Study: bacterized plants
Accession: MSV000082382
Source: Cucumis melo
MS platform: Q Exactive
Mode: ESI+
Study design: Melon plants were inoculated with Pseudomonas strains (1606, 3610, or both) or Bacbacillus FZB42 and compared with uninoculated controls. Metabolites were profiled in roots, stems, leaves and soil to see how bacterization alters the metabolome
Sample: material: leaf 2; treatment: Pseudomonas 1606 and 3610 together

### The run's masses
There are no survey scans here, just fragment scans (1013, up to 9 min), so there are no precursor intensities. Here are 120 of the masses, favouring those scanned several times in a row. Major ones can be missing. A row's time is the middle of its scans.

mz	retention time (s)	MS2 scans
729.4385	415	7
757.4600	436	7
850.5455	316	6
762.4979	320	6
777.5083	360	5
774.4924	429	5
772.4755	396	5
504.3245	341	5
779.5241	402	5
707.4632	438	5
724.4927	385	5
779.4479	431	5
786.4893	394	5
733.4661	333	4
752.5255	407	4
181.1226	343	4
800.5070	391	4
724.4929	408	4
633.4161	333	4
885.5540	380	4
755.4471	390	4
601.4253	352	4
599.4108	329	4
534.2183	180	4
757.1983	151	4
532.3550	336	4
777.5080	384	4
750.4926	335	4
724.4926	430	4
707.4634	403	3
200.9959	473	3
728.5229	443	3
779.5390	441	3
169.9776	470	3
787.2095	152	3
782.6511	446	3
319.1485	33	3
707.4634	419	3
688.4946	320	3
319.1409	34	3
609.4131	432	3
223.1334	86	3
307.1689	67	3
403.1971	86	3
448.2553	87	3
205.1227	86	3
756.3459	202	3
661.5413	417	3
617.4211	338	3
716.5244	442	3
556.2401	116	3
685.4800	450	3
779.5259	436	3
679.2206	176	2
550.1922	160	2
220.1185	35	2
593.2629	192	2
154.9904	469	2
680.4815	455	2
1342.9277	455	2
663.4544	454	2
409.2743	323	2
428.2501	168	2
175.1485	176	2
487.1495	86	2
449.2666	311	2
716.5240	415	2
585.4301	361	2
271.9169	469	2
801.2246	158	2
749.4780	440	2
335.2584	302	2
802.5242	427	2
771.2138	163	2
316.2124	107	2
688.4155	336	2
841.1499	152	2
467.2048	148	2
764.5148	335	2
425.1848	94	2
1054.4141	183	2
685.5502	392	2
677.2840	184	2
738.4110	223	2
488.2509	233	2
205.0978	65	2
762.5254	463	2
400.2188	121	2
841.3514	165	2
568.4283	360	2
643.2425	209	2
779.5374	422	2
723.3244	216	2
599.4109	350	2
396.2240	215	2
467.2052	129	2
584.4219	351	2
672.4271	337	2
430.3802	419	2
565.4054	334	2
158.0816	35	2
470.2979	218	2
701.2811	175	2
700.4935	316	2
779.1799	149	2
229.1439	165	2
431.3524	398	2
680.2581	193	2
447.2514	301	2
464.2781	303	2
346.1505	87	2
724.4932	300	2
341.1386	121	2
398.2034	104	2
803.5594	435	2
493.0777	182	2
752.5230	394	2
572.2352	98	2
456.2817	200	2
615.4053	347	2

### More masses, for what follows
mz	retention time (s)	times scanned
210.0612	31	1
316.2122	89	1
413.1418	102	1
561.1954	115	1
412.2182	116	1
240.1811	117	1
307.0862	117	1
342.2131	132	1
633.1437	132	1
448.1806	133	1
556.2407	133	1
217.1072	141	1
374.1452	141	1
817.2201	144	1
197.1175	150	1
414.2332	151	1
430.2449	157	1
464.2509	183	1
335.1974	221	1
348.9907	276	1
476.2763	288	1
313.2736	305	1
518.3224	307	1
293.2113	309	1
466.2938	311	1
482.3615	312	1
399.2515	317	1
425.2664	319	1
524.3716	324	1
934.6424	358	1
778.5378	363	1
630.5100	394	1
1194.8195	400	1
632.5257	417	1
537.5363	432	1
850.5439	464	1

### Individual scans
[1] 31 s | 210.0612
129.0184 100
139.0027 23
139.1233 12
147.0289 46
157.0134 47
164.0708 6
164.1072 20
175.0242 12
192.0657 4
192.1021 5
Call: C6H8O7, seen as [M+NH4]+. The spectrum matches Citric acid, O=C(O)CC(O)(CC(=O)O)C(=O)O (MSI level 2).
Peaks:
- 129.0184: C5H5O4+
- 147.0289: C5H7O5+
- 157.0134: C6H5O5+
- 175.0242: C6H7O6+

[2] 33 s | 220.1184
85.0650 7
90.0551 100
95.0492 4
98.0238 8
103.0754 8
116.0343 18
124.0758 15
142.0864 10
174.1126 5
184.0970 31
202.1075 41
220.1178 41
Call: pantothenic acid, C9H17NO5, [M+H]+, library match (level 2). SMILES CC(C)(CO)C(O)C(=O)NCCC(=O)O.
Peaks:
- 85.0650: C5H9O+
- 90.0551: C3H8NO2+
- 95.0492: C6H7O+
- 98.0238: C4H4NO2+
- 103.0754: C5H11O2+ (*C(O)C(C)(C)CO)
- 116.0343: C4H6NO3+ (*C(=O)NCCC(=O)O)
- 124.0758: C7H10NO+
- 142.0864: C7H12NO2+
- 174.1126: C8H16NO3+
- 184.0970: C9H14NO3+
- 202.1075: C9H16NO4+
- 220.1178: C9H18NO5+ (precursor)

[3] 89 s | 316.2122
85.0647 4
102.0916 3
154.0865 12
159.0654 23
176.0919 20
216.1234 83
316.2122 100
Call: [M+H]+ of C16H29NO5; best candidate, uncertain: COC(=O)CCC(=O)OCCN1C(C)(C)CC(O)CC1(C)C. (p = 0.64).
Ranked candidates for C16H29NO5 [M+H]+:
- COC(=O)CCC(=O)OCCN1C(C)(C)CC(O)CC1(C)C, p=64%
- C=C(CC(=O)OC)OOCCN1C(C)(C)CC(O)CC1(C)C, p=6%
- COC(=O)CCC(=O)OCCN1C(C)(C)CCC(O)C1(C)C, p=3%
- other, p=27%
Peaks:
- 85.0647: C5H9O+
- 102.0916: C5H12NO+
- 154.0865: C8H12NO2+
- 159.0654: C7H11O4+
- 176.0919: C7H14NO4+
- 216.1234: C10H18NO4+
- 316.2122: C16H30NO5+ (precursor)

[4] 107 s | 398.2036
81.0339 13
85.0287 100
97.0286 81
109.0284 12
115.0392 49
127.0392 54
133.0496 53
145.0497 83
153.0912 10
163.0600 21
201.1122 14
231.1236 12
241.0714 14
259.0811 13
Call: Tentatively C=C(C)CCOC1OC(COC2OCC(O)C(O)C2O)C(O)C(O)C1O or a related isomer (C16H28O10, [M+NH4]+). (p = 0.52).
Ranked candidates for C16H28O10 [M+NH4]+:
- C=C(C)CCOC1OC(COC2OCC(O)C(O)C2O)C(O)C(O)C1O, p=8%
- C=C(C)CCOC1OC(COC2OC(CO)C(O)C2O)C(O)C(O)C1O, p=5%
- CCC=CCOC1OC(COC2OCC(O)C(O)C2O)C(O)C(O)C1O, p=5%
- other, p=82%
Peaks:
- 81.0339: C5H5O+
- 85.0287: C4H5O2+
- 97.0286: C5H5O2+
- 109.0284: C6H5O2+
- 115.0392: C5H7O3+
- 127.0392: C6H7O3+
- 133.0496: C5H9O4+
- 145.0497: C6H9O4+
- 153.0912: C9H13O2+
- 163.0600: C6H11O5+
- 201.1122: C10H17O4+
- 231.1236: C11H19O5+

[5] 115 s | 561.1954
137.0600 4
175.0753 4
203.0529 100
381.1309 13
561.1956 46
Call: [M+Na]+ of C26H34O12; probably Tanegoside (Not validated), COc1cc(C2OCC(C(OC3OC(CO)C(O)C(O)C3O)c3ccc(O)c(OC)c3)C2CO)ccc1O or a near isomer. (p = 0.86). Class: Lignan glycosides.
Ranked candidates for C26H34O12 [M+Na]+:
- Tanegoside (Not validated), COc1cc(C2OCC(C(OC3OC(CO)C(O)C(O)C3O)c3ccc(O)c(OC)c3)C2CO)ccc1O, p=18%
- other, p=82%
Peaks:
- 137.0600: C8H9O2+
- 175.0753: C11H11O2+
- 203.0529: C6H12NaO6+
- 381.1309: C20H22NaO6+
- 561.1956: C26H34NaO12+ (precursor)

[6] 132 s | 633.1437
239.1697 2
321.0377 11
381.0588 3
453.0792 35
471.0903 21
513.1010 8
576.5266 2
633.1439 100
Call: Tentatively Lutonarin, O=c1cc(-c2ccc(O)c(O)c2)oc2cc(OC3OC(CO)C(O)C(O)C3O)c(C3OC(CO)C(O)C(O)C3O)c(O)c12 or a related isomer (C27H30O16, [M+Na]+). (p = 0.52).
Ranked candidates for C27H30O16 [M+Na]+:
- Lutonarin, O=c1cc(-c2ccc(O)c(O)c2)oc2cc(OC3OC(CO)C(O)C(O)C3O)c(C3OC(CO)C(O)C(O)C3O)c(O)c12, p=20%
- Meloside L, O=c1cc(-c2ccc(O)c(O)c2)oc2cc(O)c(C3OC(CO)C(O)C(O)C3OC3OC(CO)C(O)C(O)C3O)c(O)c12, p=6%
- 2''-O-Galactopyranosylorientin, O=c1cc(-c2ccc(O)c(O)c2)oc2c(C3OC(CO)C(O)C(O)C3OC3OC(CO)C(O)C(O)C3O)c(O)cc(O)c12, p=4%
- other, p=70%
Peaks:
- 321.0377: C16H10NaO6+
- 381.0588: C18H14NaO8+
- 453.0792: C21H18NaO10+
- 471.0903: C21H20NaO11+
- 513.1010: C23H22NaO12+
- 633.1439: C27H30NaO16+ (precursor)

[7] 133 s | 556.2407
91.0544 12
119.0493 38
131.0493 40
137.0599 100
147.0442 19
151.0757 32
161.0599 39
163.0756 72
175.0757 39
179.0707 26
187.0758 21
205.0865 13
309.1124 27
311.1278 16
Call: Tentatively COc1cc(C(OC2OC(CO)C(O)C(O)C2O)C(CO)Oc2ccc(C=CCO)cc2OC)ccc1O or a related isomer (C26H34O12, [M+NH4]+). (p = 0.53).
Peaks:
- 91.0544: C7H7+
- 119.0493: C8H7O+
- 131.0493: C9H7O+
- 137.0599: C8H9O2+
- 147.0442: C9H7O2+
- 151.0757: C9H11O2+
- 161.0599: C10H9O2+
- 163.0756: C10H11O2+
- 175.0757: C11H11O2+
- 179.0707: C10H11O3+
- 187.0758: C12H11O2+
- 205.0865: C12H13O3+

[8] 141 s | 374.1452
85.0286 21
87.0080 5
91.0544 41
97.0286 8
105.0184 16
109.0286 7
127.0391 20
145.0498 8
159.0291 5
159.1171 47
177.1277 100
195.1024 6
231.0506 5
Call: Tentatively O=C(O)CC(=O)OCC1OC(OCc2ccccc2)C(O)C(O)C1O or a related isomer (C16H20O9, [M+NH4]+). (p = 0.64).
Peaks:
- 85.0286: C4H5O2+
- 87.0080: C3H3O3+
- 91.0544: C7H7+
- 97.0286: C5H5O2+
- 105.0184: C3H5O4+
- 109.0286: C6H5O2+
- 127.0391: C6H7O3+
- 145.0498: C6H9O4+
- 159.0291: C6H7O5+
- 159.1171: C12H15+
- 177.1277: C12H17O+
- 195.1024: C11H15O3+
- 231.0506: C9H11O7+

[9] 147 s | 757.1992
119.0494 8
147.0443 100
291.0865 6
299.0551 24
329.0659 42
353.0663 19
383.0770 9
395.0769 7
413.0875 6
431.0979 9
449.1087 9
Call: [M+H]+ of C36H36O18: Isoorientin 2''-[p-coumaroyl-(->6)-glucoside], O=C(C=Cc1ccc(O)cc1)OCC1OC(OC2C(c3c(O)cc4oc(-c5ccc(O)c(O)c5)cc(=O)c4c3O)OC(CO)C(O)C2O)C(O)C(O)C1O, or an isomer much like it. (p = 0.99).
Ranked candidates for C36H36O18 [M+H]+:
- Isoorientin 2''-[p-coumaroyl-(->6)-glucoside], O=C(C=Cc1ccc(O)cc1)OCC1OC(OC2C(c3c(O)cc4oc(-c5ccc(O)c(O)c5)cc(=O)c4c3O)OC(CO)C(O)C2O)C(O)C(O)C1O, p=10%
- O=C(C=Cc1ccc(O)cc1)OCC1OC(Oc2cc3oc(-c4ccc(O)c(O)c4)cc(=O)c3c(O)c2C2OC(CO)C(O)C(O)C2O)C(O)C(O)C1O (in silico), p=7%
- other, p=83%
Peaks:
- 119.0494: C8H7O+
- 147.0443: C9H7O2+
- 291.0865: C15H15O6+
- 299.0551: C16H11O6+
- 329.0659: C17H13O7+
- 353.0663: C19H13O7+
- 383.0770: C20H15O8+
- 395.0769: C21H15O8+
- 413.0875: C21H17O9+
- 431.0979: C21H19O10+
- 449.1087: C21H21O11+

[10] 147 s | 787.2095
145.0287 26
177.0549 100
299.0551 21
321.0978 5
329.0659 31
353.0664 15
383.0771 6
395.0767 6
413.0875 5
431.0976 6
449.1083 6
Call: [M+H]+ of C37H38O19: COc1cc(C=CC(=O)OCC2OC(OC3C(c4c(O)cc5oc(-c6ccc(O)c(O)c6)cc(=O)c5c4O)OC(CO)C(O)C3O)C(O)C(O)C2O)ccc1O, or an isomer much like it. (p = 0.99). Class: Flavonoids.
Ranked candidates for C37H38O19 [M+H]+:
- COc1cc(C=CC(=O)OCC2OC(OC3C(c4c(O)cc5oc(-c6ccc(O)c(O)c6)cc(=O)c5c4O)OC(CO)C(O)C3O)C(O)C(O)C2O)ccc1O, p=19%
- 7-O-(6-feruoylglucosyl)isoorientin, COc1cc(C=CC(=O)OCC2OC(Oc3cc4oc(-c5ccc(O)c(O)c5)cc(=O)c4c(O)c3C3OC(CO)C(O)C(O)C3O)C(O)C(O)C2O)ccc1O, p=8%
- other, p=73%
Peaks:
- 145.0287: C9H5O2+
- 177.0549: C10H9O3+
- 299.0551: C16H11O6+
- 321.0978: C16H17O7+
- 329.0659: C17H13O7+
- 353.0664: C19H13O7+
- 383.0771: C20H15O8+
- 395.0767: C21H15O8+
- 413.0875: C21H17O9+
- 431.0976: C21H19O10+
- 449.1083: C21H21O11+

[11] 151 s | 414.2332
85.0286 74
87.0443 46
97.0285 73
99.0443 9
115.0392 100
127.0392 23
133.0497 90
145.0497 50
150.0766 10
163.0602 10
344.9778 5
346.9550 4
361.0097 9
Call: Tentatively hexyl 6-O-pentopyranosylhexopyranoside, CCCCCCOC1OC(COC2OCC(O)C(O)C2O)C(O)C(O)C1O or a related isomer (C17H32O10, [M+NH4]+). (p = 0.53). Class: Fatty Acyls.
Ranked candidates for C17H32O10 [M+NH4]+:
- hexyl 6-O-pentopyranosylhexopyranoside, CCCCCCOC1OC(COC2OCC(O)C(O)C2O)C(O)C(O)C1O, p=42%
- 1-Hexanol arabinosylglucoside, CCCCCCOC1OC(COC2OC(CO)C(O)C2O)C(O)C(O)C1O, p=9%
- other, p=49%
Peaks:
- 85.0286: C4H5O2+
- 87.0443: C4H7O2+
- 97.0285: C5H5O2+
- 99.0443: C5H7O2+
- 115.0392: C5H7O3+
- 127.0392: C6H7O3+
- 133.0497: C5H9O4+
- 145.0497: C6H9O4+
- 150.0766: C5H12NO4+
- 163.0602: C6H11O5+

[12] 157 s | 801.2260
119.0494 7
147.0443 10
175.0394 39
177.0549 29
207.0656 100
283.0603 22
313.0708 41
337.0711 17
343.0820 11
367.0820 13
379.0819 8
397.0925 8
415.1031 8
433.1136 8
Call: Tentatively 6'''-O-Sinapoylsaponarin, COc1cc(C=CC(=O)OCC2OC(Oc3cc4oc(-c5ccc(O)cc5)cc(=O)c4c(O)c3C3OC(CO)C(O)C(O)C3O)C(O)C(O)C2O)cc(OC)c1O or a related isomer (C38H40O19, [M+H]+). (p = 0.52).
Ranked candidates for C38H40O19 [M+H]+:
- 6'''-O-Sinapoylsaponarin, COc1cc(C=CC(=O)OCC2OC(Oc3cc4oc(-c5ccc(O)cc5)cc(=O)c4c(O)c3C3OC(CO)C(O)C(O)C3O)C(O)C(O)C2O)cc(OC)c1O, p=15%
- 2''-O-(6-sinapoylglucosyl)isovitexin, COc1cc(C=CC(=O)OCC2OC(OC3C(c4c(O)cc5oc(-c6ccc(O)cc6)cc(=O)c5c4O)OC(CO)C(O)C3O)C(O)C(O)C2O)cc(OC)c1O, p=9%
- other, p=76%
Peaks:
- 119.0494: C8H7O+
- 147.0443: C9H7O2+
- 175.0394: C10H7O3+
- 177.0549: C10H9O3+
- 207.0656: C11H11O4+
- 283.0603: C16H11O5+
- 313.0708: C17H13O6+
- 337.0711: C19H13O6+
- 343.0820: C18H15O7+
- 367.0820: C20H15O7+
- 379.0819: C21H15O7+
- 397.0925: C21H17O8+
- 415.1031: C21H19O9+
- 433.1136: C21H21O10+

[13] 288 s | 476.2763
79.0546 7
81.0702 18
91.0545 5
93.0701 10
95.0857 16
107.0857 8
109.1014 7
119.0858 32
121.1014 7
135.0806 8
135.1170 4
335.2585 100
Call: LPE 18:3, C23H42NO7P, [M+H]+; lysophosphatidylethanolamine by its class-specific fragments.
Peaks:
- 79.0546: C6H7+
- 81.0702: C6H9+
- 91.0545: C7H7+
- 93.0701: C7H9+
- 95.0857: C7H11+
- 107.0857: C8H11+
- 109.1014: C8H13+
- 119.0858: C9H11+
- 121.1014: C9H13+
- 135.0806: C9H11O+
- 135.1170: C10H15+
- 335.2585: C21H35O3+

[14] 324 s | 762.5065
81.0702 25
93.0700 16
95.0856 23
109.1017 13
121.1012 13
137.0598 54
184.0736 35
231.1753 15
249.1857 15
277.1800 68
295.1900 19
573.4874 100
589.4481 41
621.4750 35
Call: Probably PE 36:4, C41H74NO8P, as [M+Na]+. This ion alone may not settle the call. (p = 0.77).
Peaks:
- 81.0702: C6H9+
- 93.0700: C7H9+
- 95.0856: C7H11+
- 109.1017: C8H13+
- 121.1012: C9H13+
- 137.0598: C8H9O2+
- 231.1753: C16H23O+
- 249.1857: C16H25O2+
- 277.1800: C17H25O3+
- 295.1900: C17H27O4+

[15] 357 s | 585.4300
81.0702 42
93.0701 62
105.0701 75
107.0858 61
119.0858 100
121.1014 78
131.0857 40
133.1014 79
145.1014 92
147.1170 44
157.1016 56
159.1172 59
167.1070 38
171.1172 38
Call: [M+H]+ of C40H56O3. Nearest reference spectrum Antheraxanthin, CC(C=CC=C(C)C=CC1=C(C)CC(O)CC1(C)C)=CC=CC=C(C)C=CC=C(C)C=CC12OC1(C)CC(O)CC2(C)C; the fit is partial, so an isomer is as likely.
Peaks:
- 93.0701: C7H9+
- 105.0701: C8H9+
- 107.0858: C8H11+
- 119.0858: C9H11+
- 121.1014: C9H13+
- 131.0857: C10H11+
- 133.1014: C10H13+
- 145.1014: C11H13+
- 147.1170: C11H15+
- 157.1016: C12H13+
- 159.1172: C12H15+
- 171.1172: C13H15+

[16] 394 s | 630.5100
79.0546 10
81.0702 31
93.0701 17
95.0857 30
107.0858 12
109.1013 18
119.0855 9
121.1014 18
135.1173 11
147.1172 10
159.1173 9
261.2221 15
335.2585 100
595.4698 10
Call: The fragments point to diacylglycerol: DG 18:3_18:3, C39H64O5, [M+NH4]+.
Peaks:
- 79.0546: C6H7+
- 81.0702: C6H9+
- 93.0701: C7H9+
- 95.0857: C7H11+
- 107.0858: C8H11+
- 109.1013: C8H13+
- 119.0855: C9H11+
- 121.1014: C9H13+
- 135.1173: C10H15+
- 147.1172: C11H15+
- 159.1173: C12H15+
- 261.2221: C18H29O+
- 335.2585: C21H35O3+

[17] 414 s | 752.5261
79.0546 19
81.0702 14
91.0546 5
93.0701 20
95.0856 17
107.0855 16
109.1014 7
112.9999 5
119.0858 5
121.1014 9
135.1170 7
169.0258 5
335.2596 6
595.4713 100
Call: Tentatively CCC=CCC=CCC=CCC=CCCCCC(=O)OC(COC(=O)CCCCCCCC=CCC=CCCCCCC)COP(=O)(O)OCC or a related isomer (C42H71O8P, [M+NH4]+). (p = 0.52).
Peaks:
- 79.0546: C6H7+
- 81.0702: C6H9+
- 91.0546: C7H7+
- 93.0701: C7H9+
- 95.0856: C7H11+
- 107.0855: C8H11+
- 109.1014: C8H13+
- 112.9999: CH6O4P+
- 119.0858: C9H11+
- 121.1014: C9H13+
- 135.1170: C10H15+
- 169.0258: C4H10O5P+
- 335.2596: C21H35O3+

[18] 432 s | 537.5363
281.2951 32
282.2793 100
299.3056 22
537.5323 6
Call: [M+H]+ of C34H68N2O2; probably N-[2-(hexadecanoylamino)ethyl]hexadecanamide, CCCCCCCCCCCCCCCC(=O)NCCNC(=O)CCCCCCCCCCCCCCC or a near isomer. (p = 0.73). Class: Fatty Acyls.
Peaks:
- 281.2951: C18H37N2+
- 282.2793: C18H36NO+
- 299.3056: C18H39N2O+
- 537.5323: C34H69N2O2+ (precursor)

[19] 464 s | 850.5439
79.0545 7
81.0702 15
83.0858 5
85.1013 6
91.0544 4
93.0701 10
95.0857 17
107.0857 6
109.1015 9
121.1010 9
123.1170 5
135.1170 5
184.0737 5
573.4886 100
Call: Level 3: PI 34:3 | C43H77O13P | [M+NH4]+.
Peaks:
- 79.0545: C6H7+
- 81.0702: C6H9+
- 83.0858: C6H11+
- 85.1013: C6H13+
- 91.0544: C7H7+
- 93.0701: C7H9+
- 95.0857: C7H11+
- 107.0857: C8H11+
- 109.1015: C8H13+
- 121.1010: C9H13+
- 123.1170: C9H15+
- 135.1170: C10H15+
- 573.4886: C37H65O4+

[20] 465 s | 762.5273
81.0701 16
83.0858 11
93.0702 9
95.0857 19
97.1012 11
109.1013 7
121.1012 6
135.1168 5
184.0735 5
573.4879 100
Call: Lipid: PG 34:3 (C40H73O10P, [M+NH4]+). Sum composition; the individual chains are not resolved.
Peaks:
- 81.0701: C6H9+
- 83.0858: C6H11+
- 93.0702: C7H9+
- 95.0857: C7H11+
- 97.1012: C7H13+
- 109.1013: C8H13+
- 121.1012: C9H13+
- 135.1168: C10H15+
- 573.4879: C37H65O4+

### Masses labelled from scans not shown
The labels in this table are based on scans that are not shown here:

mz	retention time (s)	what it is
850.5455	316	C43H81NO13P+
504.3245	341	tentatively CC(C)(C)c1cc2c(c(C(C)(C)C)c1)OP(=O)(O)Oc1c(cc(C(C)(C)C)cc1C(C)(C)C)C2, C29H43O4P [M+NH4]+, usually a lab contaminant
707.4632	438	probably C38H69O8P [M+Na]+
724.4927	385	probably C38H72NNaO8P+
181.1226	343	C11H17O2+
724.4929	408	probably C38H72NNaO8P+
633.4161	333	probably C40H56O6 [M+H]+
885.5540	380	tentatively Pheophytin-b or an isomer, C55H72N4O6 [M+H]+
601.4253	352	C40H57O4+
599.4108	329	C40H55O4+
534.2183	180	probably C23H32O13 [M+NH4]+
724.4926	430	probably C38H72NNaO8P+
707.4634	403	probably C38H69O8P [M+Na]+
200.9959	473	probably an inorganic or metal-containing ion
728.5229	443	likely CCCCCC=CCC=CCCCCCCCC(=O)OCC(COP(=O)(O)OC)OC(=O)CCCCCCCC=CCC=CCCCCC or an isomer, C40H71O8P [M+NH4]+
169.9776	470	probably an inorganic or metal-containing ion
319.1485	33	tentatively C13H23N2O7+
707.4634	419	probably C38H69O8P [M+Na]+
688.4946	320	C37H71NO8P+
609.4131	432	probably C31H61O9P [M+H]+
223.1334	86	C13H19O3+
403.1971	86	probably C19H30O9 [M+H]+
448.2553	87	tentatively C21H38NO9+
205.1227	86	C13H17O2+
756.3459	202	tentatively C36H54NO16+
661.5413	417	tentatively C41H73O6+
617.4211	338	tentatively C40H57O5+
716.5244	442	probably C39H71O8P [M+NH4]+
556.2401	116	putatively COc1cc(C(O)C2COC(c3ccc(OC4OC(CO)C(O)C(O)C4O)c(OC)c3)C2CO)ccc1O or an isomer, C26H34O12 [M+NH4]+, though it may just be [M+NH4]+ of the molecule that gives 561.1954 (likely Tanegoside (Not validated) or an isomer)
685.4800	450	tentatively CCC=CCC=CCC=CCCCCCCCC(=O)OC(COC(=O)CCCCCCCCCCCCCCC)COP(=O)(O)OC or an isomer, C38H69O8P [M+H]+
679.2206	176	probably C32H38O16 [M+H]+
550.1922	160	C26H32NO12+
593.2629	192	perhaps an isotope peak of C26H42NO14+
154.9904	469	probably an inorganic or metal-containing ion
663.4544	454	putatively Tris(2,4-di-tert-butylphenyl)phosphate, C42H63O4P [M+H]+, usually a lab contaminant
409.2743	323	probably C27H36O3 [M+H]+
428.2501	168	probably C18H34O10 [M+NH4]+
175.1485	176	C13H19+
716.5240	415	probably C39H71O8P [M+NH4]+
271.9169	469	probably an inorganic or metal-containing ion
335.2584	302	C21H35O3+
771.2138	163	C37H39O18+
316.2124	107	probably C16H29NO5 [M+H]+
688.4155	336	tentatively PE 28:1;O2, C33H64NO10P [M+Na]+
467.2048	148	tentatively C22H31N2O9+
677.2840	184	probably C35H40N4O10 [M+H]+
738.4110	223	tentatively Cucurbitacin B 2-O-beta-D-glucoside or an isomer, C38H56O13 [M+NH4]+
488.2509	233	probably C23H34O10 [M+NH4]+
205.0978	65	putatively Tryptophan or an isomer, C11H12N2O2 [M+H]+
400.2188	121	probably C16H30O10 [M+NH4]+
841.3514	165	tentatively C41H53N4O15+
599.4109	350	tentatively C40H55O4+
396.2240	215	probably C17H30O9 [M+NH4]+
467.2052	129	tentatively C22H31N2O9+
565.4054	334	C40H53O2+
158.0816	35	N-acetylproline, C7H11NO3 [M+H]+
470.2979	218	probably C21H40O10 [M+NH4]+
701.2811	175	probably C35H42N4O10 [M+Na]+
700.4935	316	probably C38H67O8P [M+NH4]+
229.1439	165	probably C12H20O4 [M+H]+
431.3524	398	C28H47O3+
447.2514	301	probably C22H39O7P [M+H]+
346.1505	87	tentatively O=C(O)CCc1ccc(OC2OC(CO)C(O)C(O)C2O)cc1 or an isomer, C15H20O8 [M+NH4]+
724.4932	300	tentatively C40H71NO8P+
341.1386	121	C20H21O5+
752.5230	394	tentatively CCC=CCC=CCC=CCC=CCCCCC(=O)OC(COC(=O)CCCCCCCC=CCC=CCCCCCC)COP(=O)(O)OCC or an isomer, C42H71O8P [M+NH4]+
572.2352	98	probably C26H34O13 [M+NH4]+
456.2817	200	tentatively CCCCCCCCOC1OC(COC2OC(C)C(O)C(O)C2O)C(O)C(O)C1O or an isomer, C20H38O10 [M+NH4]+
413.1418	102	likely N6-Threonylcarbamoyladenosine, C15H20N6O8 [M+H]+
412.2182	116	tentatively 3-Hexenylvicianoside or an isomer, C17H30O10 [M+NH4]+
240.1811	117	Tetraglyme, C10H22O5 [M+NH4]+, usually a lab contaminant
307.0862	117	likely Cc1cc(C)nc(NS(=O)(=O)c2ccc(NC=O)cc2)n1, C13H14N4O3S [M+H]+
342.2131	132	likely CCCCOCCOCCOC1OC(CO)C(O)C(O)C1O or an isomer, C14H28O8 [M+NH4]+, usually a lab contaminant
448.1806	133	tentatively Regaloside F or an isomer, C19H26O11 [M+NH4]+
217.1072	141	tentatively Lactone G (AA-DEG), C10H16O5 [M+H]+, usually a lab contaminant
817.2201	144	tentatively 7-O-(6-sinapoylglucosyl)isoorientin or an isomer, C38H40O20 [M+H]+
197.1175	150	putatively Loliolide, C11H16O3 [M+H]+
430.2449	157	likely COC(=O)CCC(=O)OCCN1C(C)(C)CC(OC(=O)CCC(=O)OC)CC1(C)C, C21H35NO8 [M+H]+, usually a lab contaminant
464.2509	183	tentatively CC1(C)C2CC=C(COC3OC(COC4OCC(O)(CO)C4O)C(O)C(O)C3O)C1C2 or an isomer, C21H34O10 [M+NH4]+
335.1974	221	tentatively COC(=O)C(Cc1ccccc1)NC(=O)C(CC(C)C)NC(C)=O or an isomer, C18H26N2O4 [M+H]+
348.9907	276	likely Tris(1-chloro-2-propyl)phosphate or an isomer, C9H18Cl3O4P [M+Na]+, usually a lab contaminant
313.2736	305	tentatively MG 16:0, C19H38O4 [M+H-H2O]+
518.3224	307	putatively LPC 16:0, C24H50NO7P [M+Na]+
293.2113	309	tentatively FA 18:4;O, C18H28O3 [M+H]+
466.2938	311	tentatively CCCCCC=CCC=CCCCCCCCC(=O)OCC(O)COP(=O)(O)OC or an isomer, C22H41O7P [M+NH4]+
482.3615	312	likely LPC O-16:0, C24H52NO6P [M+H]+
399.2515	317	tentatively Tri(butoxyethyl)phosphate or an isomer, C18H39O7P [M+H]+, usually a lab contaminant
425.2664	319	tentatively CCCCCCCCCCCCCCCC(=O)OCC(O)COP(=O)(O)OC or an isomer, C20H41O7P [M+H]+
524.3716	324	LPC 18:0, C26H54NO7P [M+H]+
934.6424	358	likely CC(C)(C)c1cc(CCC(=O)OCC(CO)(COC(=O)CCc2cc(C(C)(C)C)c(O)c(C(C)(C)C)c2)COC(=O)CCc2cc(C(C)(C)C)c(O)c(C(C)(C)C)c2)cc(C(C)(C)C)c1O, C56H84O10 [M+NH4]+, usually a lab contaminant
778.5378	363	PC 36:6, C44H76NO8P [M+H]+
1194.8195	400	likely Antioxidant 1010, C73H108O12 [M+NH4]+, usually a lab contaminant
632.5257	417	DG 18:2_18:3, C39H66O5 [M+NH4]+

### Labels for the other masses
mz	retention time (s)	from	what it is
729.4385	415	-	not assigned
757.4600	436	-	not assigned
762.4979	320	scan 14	likely PE 36:4, C41H74NO8P [M+Na]+
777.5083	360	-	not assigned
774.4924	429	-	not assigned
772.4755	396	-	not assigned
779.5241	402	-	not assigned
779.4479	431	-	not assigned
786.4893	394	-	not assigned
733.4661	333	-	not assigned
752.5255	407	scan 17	tentatively CCC=CCC=CCC=CCC=CCCCCC(=O)OC(COC(=O)CCCCCCCC=CCC=CCCCCCC)COP(=O)(O)OCC or an isomer, C42H71O8P [M+NH4]+
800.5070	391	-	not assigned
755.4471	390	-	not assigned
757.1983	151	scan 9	Isoorientin 2''-[p-coumaroyl-(->6)-glucoside] or an isomer, C36H36O18 [M+H]+
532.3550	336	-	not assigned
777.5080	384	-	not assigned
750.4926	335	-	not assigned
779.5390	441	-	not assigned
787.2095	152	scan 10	COc1cc(C=CC(=O)OCC2OC(OC3C(c4c(O)cc5oc(-c6ccc(O)c(O)c6)cc(=O)c5c4O)OC(CO)C(O)C3O)C(O)C(O)C2O)ccc1O or an isomer, C37H38O19 [M+H]+
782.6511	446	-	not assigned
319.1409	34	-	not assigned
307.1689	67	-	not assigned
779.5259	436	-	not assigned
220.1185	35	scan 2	putatively pantothenic acid, C9H17NO5 [M+H]+
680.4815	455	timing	probably [M+NH4]+ of the molecule that gives 663.4544 (putatively Tris(2,4-di-tert-butylphenyl)phosphate), usually a lab contaminant
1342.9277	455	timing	probably [2M+NH4]+ of the molecule that gives 663.4544 (putatively Tris(2,4-di-tert-butylphenyl)phosphate), usually a lab contaminant
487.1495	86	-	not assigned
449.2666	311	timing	probably [M+H]+ of the molecule that gives 466.2938 (tentatively CCCCCC=CCC=CCCCCCCCC(=O)OCC(O)COP(=O)(O)OC or an isomer)
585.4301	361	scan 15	tentatively Antheraxanthin or an isomer, C40H56O3 [M+H]+
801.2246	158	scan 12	tentatively 6'''-O-Sinapoylsaponarin or an isomer, C38H40O19 [M+H]+
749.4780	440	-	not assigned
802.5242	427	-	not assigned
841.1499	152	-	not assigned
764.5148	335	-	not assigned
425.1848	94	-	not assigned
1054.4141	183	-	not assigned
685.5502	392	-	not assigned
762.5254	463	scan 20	PG 34:3 or its isomer BMP, C40H73O10P [M+NH4]+
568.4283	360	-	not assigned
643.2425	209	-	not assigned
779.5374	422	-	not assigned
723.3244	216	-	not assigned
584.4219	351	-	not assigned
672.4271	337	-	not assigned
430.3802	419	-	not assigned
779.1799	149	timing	probably [M+Na]+ of the molecule that gives 757.1983 (C36H36O18)
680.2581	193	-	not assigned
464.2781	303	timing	probably [M+NH4]+ of the molecule that gives 447.2514 (C22H39O7P)
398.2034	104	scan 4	tentatively C=C(C)CCOC1OC(COC2OCC(O)C(O)C2O)C(O)C(O)C1O or an isomer, C16H28O10 [M+NH4]+
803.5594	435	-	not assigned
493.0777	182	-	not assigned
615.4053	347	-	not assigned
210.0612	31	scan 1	putatively Citric acid, C6H8O7 [M+NH4]+
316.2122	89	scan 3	tentatively COC(=O)CCC(=O)OCCN1C(C)(C)CC(O)CC1(C)C, C16H29NO5 [M+H]+, usually a lab contaminant
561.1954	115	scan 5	likely Tanegoside (Not validated) or an isomer, C26H34O12 [M+Na]+
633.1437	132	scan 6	tentatively Lutonarin or an isomer, C27H30O16 [M+Na]+
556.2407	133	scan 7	tentatively COc1cc(C(OC2OC(CO)C(O)C(O)C2O)C(CO)Oc2ccc(C=CCO)cc2OC)ccc1O or an isomer, C26H34O12 [M+NH4]+
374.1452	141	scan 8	tentatively O=C(O)CC(=O)OCC1OC(OCc2ccccc2)C(O)C(O)C1O or an isomer, C16H20O9 [M+NH4]+
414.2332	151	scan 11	tentatively hexyl 6-O-pentopyranosylhexopyranoside or an isomer, C17H32O10 [M+NH4]+
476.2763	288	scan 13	LPE 18:3, C23H42NO7P [M+H]+
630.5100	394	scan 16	DG 18:3_18:3, C39H64O5 [M+NH4]+
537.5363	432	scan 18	likely N-[2-(hexadecanoylamino)ethyl]hexadecanamide or an isomer, C34H68N2O2 [M+H]+, usually a lab contaminant
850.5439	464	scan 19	PI 34:3, C43H77O13P [M+NH4]+

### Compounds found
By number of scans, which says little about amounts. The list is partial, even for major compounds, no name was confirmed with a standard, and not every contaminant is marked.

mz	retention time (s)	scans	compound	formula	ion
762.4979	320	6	likely PE 36:4	C41H74NO8P	[M+Na]+
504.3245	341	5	tentatively CC(C)(C)c1cc2c(c(C(C)(C)C)c1)OP(=O)(O)Oc1c(cc(C(C)(C)C)cc1C(C)(C)C)C2, usually a lab contaminant	C29H43O4P	[M+NH4]+
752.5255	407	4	tentatively CCC=CCC=CCC=CCC=CCCCCC(=O)OC(COC(=O)CCCCCCCC=CCC=CCCCCCC)COP(=O)(O)OCC or an isomer	C42H71O8P	[M+NH4]+
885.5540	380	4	tentatively Pheophytin-b or an isomer	C55H72N4O6	[M+H]+
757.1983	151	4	Isoorientin 2''-[p-coumaroyl-(->6)-glucoside] or an isomer	C36H36O18	[M+H]+
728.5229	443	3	likely CCCCCC=CCC=CCCCCCCCC(=O)OCC(COP(=O)(O)OC)OC(=O)CCCCCCCC=CCC=CCCCCC or an isomer	C40H71O8P	[M+NH4]+
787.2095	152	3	COc1cc(C=CC(=O)OCC2OC(OC3C(c4c(O)cc5oc(-c6ccc(O)c(O)c6)cc(=O)c5c4O)OC(CO)C(O)C3O)C(O)C(O)C2O)ccc1O or an isomer	C37H38O19	[M+H]+
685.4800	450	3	tentatively CCC=CCC=CCC=CCCCCCCCC(=O)OC(COC(=O)CCCCCCCCCCCCCCC)COP(=O)(O)OC or an isomer	C38H69O8P	[M+H]+
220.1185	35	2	putatively pantothenic acid	C9H17NO5	[M+H]+
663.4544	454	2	putatively Tris(2,4-di-tert-butylphenyl)phosphate, usually a lab contaminant	C42H63O4P	[M+H]+
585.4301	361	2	tentatively Antheraxanthin or an isomer	C40H56O3	[M+H]+
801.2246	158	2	tentatively 6'''-O-Sinapoylsaponarin or an isomer	C38H40O19	[M+H]+
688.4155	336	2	tentatively PE 28:1;O2	C33H64NO10P	[M+Na]+
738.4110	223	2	tentatively Cucurbitacin B 2-O-beta-D-glucoside or an isomer	C38H56O13	[M+NH4]+
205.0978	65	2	putatively Tryptophan or an isomer	C11H12N2O2	[M+H]+
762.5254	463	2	PG 34:3 or its isomer BMP	C40H73O10P	[M+NH4]+
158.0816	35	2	N-acetylproline	C7H11NO3	[M+H]+
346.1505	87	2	tentatively O=C(O)CCc1ccc(OC2OC(CO)C(O)C(O)C2O)cc1 or an isomer	C15H20O8	[M+NH4]+
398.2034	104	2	tentatively C=C(C)CCOC1OC(COC2OCC(O)C(O)C2O)C(O)C(O)C1O or an isomer	C16H28O10	[M+NH4]+
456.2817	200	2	tentatively CCCCCCCCOC1OC(COC2OC(C)C(O)C(O)C2O)C(O)C(O)C1O or an isomer	C20H38O10	[M+NH4]+
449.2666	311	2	tentatively CCCCCC=CCC=CCCCCCCCC(=O)OCC(O)COP(=O)(O)OC or an isomer	C22H41O7P	probably [M+H]+
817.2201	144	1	tentatively 7-O-(6-sinapoylglucosyl)isoorientin or an isomer	C38H40O20	[M+H]+
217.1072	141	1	tentatively Lactone G (AA-DEG), usually a lab contaminant	C10H16O5	[M+H]+
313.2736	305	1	tentatively MG 16:0	C19H38O4	[M+H-H2O]+
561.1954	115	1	likely Tanegoside (Not validated) or an isomer	C26H34O12	[M+Na]+
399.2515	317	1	tentatively Tri(butoxyethyl)phosphate or an isomer, usually a lab contaminant	C18H39O7P	[M+H]+
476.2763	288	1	LPE 18:3	C23H42NO7P	[M+H]+
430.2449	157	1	likely COC(=O)CCC(=O)OCCN1C(C)(C)CC(OC(=O)CCC(=O)OC)CC1(C)C, usually a lab contaminant	C21H35NO8	[M+H]+
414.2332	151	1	tentatively hexyl 6-O-pentopyranosylhexopyranoside or an isomer	C17H32O10	[M+NH4]+
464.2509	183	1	tentatively CC1(C)C2CC=C(COC3OC(COC4OCC(O)(CO)C4O)C(O)C(O)C3O)C1C2 or an isomer	C21H34O10	[M+NH4]+
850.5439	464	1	PI 34:3	C43H77O13P	[M+NH4]+
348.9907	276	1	likely Tris(1-chloro-2-propyl)phosphate or an isomer, usually a lab contaminant	C9H18Cl3O4P	[M+Na]+
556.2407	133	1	tentatively COc1cc(C(OC2OC(CO)C(O)C(O)C2O)C(CO)Oc2ccc(C=CCO)cc2OC)ccc1O or an isomer	C26H34O12	[M+NH4]+
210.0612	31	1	putatively Citric acid	C6H8O7	[M+NH4]+
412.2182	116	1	tentatively 3-Hexenylvicianoside or an isomer	C17H30O10	[M+NH4]+
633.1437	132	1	tentatively Lutonarin or an isomer	C27H30O16	[M+Na]+
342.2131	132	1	likely CCCCOCCOCCOC1OC(CO)C(O)C(O)C1O or an isomer, usually a lab contaminant	C14H28O8	[M+NH4]+
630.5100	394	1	DG 18:3_18:3	C39H64O5	[M+NH4]+
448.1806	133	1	tentatively Regaloside F or an isomer	C19H26O11	[M+NH4]+
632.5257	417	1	DG 18:2_18:3	C39H66O5	[M+NH4]+
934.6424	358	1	likely CC(C)(C)c1cc(CCC(=O)OCC(CO)(COC(=O)CCc2cc(C(C)(C)C)c(O)c(C(C)(C)C)c2)COC(=O)CCc2cc(C(C)(C)C)c(O)c(C(C)(C)C)c2)cc(C(C)(C)C)c1O, usually a lab contaminant	C56H84O10	[M+NH4]+
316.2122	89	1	tentatively COC(=O)CCC(=O)OCCN1C(C)(C)CC(O)CC1(C)C, usually a lab contaminant	C16H29NO5	[M+H]+
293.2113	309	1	tentatively FA 18:4;O	C18H28O3	[M+H]+
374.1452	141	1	tentatively O=C(O)CC(=O)OCC1OC(OCc2ccccc2)C(O)C(O)C1O or an isomer	C16H20O9	[M+NH4]+
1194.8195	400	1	likely Antioxidant 1010, usually a lab contaminant	C73H108O12	[M+NH4]+
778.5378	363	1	PC 36:6	C44H76NO8P	[M+H]+
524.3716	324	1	LPC 18:0	C26H54NO7P	[M+H]+
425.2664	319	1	tentatively CCCCCCCCCCCCCCCC(=O)OCC(O)COP(=O)(O)OC or an isomer	C20H41O7P	[M+H]+
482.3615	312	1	likely LPC O-16:0	C24H52NO6P	[M+H]+
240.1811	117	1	Tetraglyme, usually a lab contaminant	C10H22O5	[M+NH4]+
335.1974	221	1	tentatively COC(=O)C(Cc1ccccc1)NC(=O)C(CC(C)C)NC(C)=O or an isomer	C18H26N2O4	[M+H]+
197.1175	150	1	putatively Loliolide	C11H16O3	[M+H]+
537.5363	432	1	likely N-[2-(hexadecanoylamino)ethyl]hexadecanamide or an isomer, usually a lab contaminant	C34H68N2O2	[M+H]+
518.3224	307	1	putatively LPC 16:0	C24H50NO7P	[M+Na]+
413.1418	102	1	likely N6-Threonylcarbamoyladenosine	C15H20N6O8	[M+H]+
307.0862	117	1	likely Cc1cc(C)nc(NS(=O)(=O)c2ccc(NC=O)cc2)n1	C13H14N4O3S	[M+H]+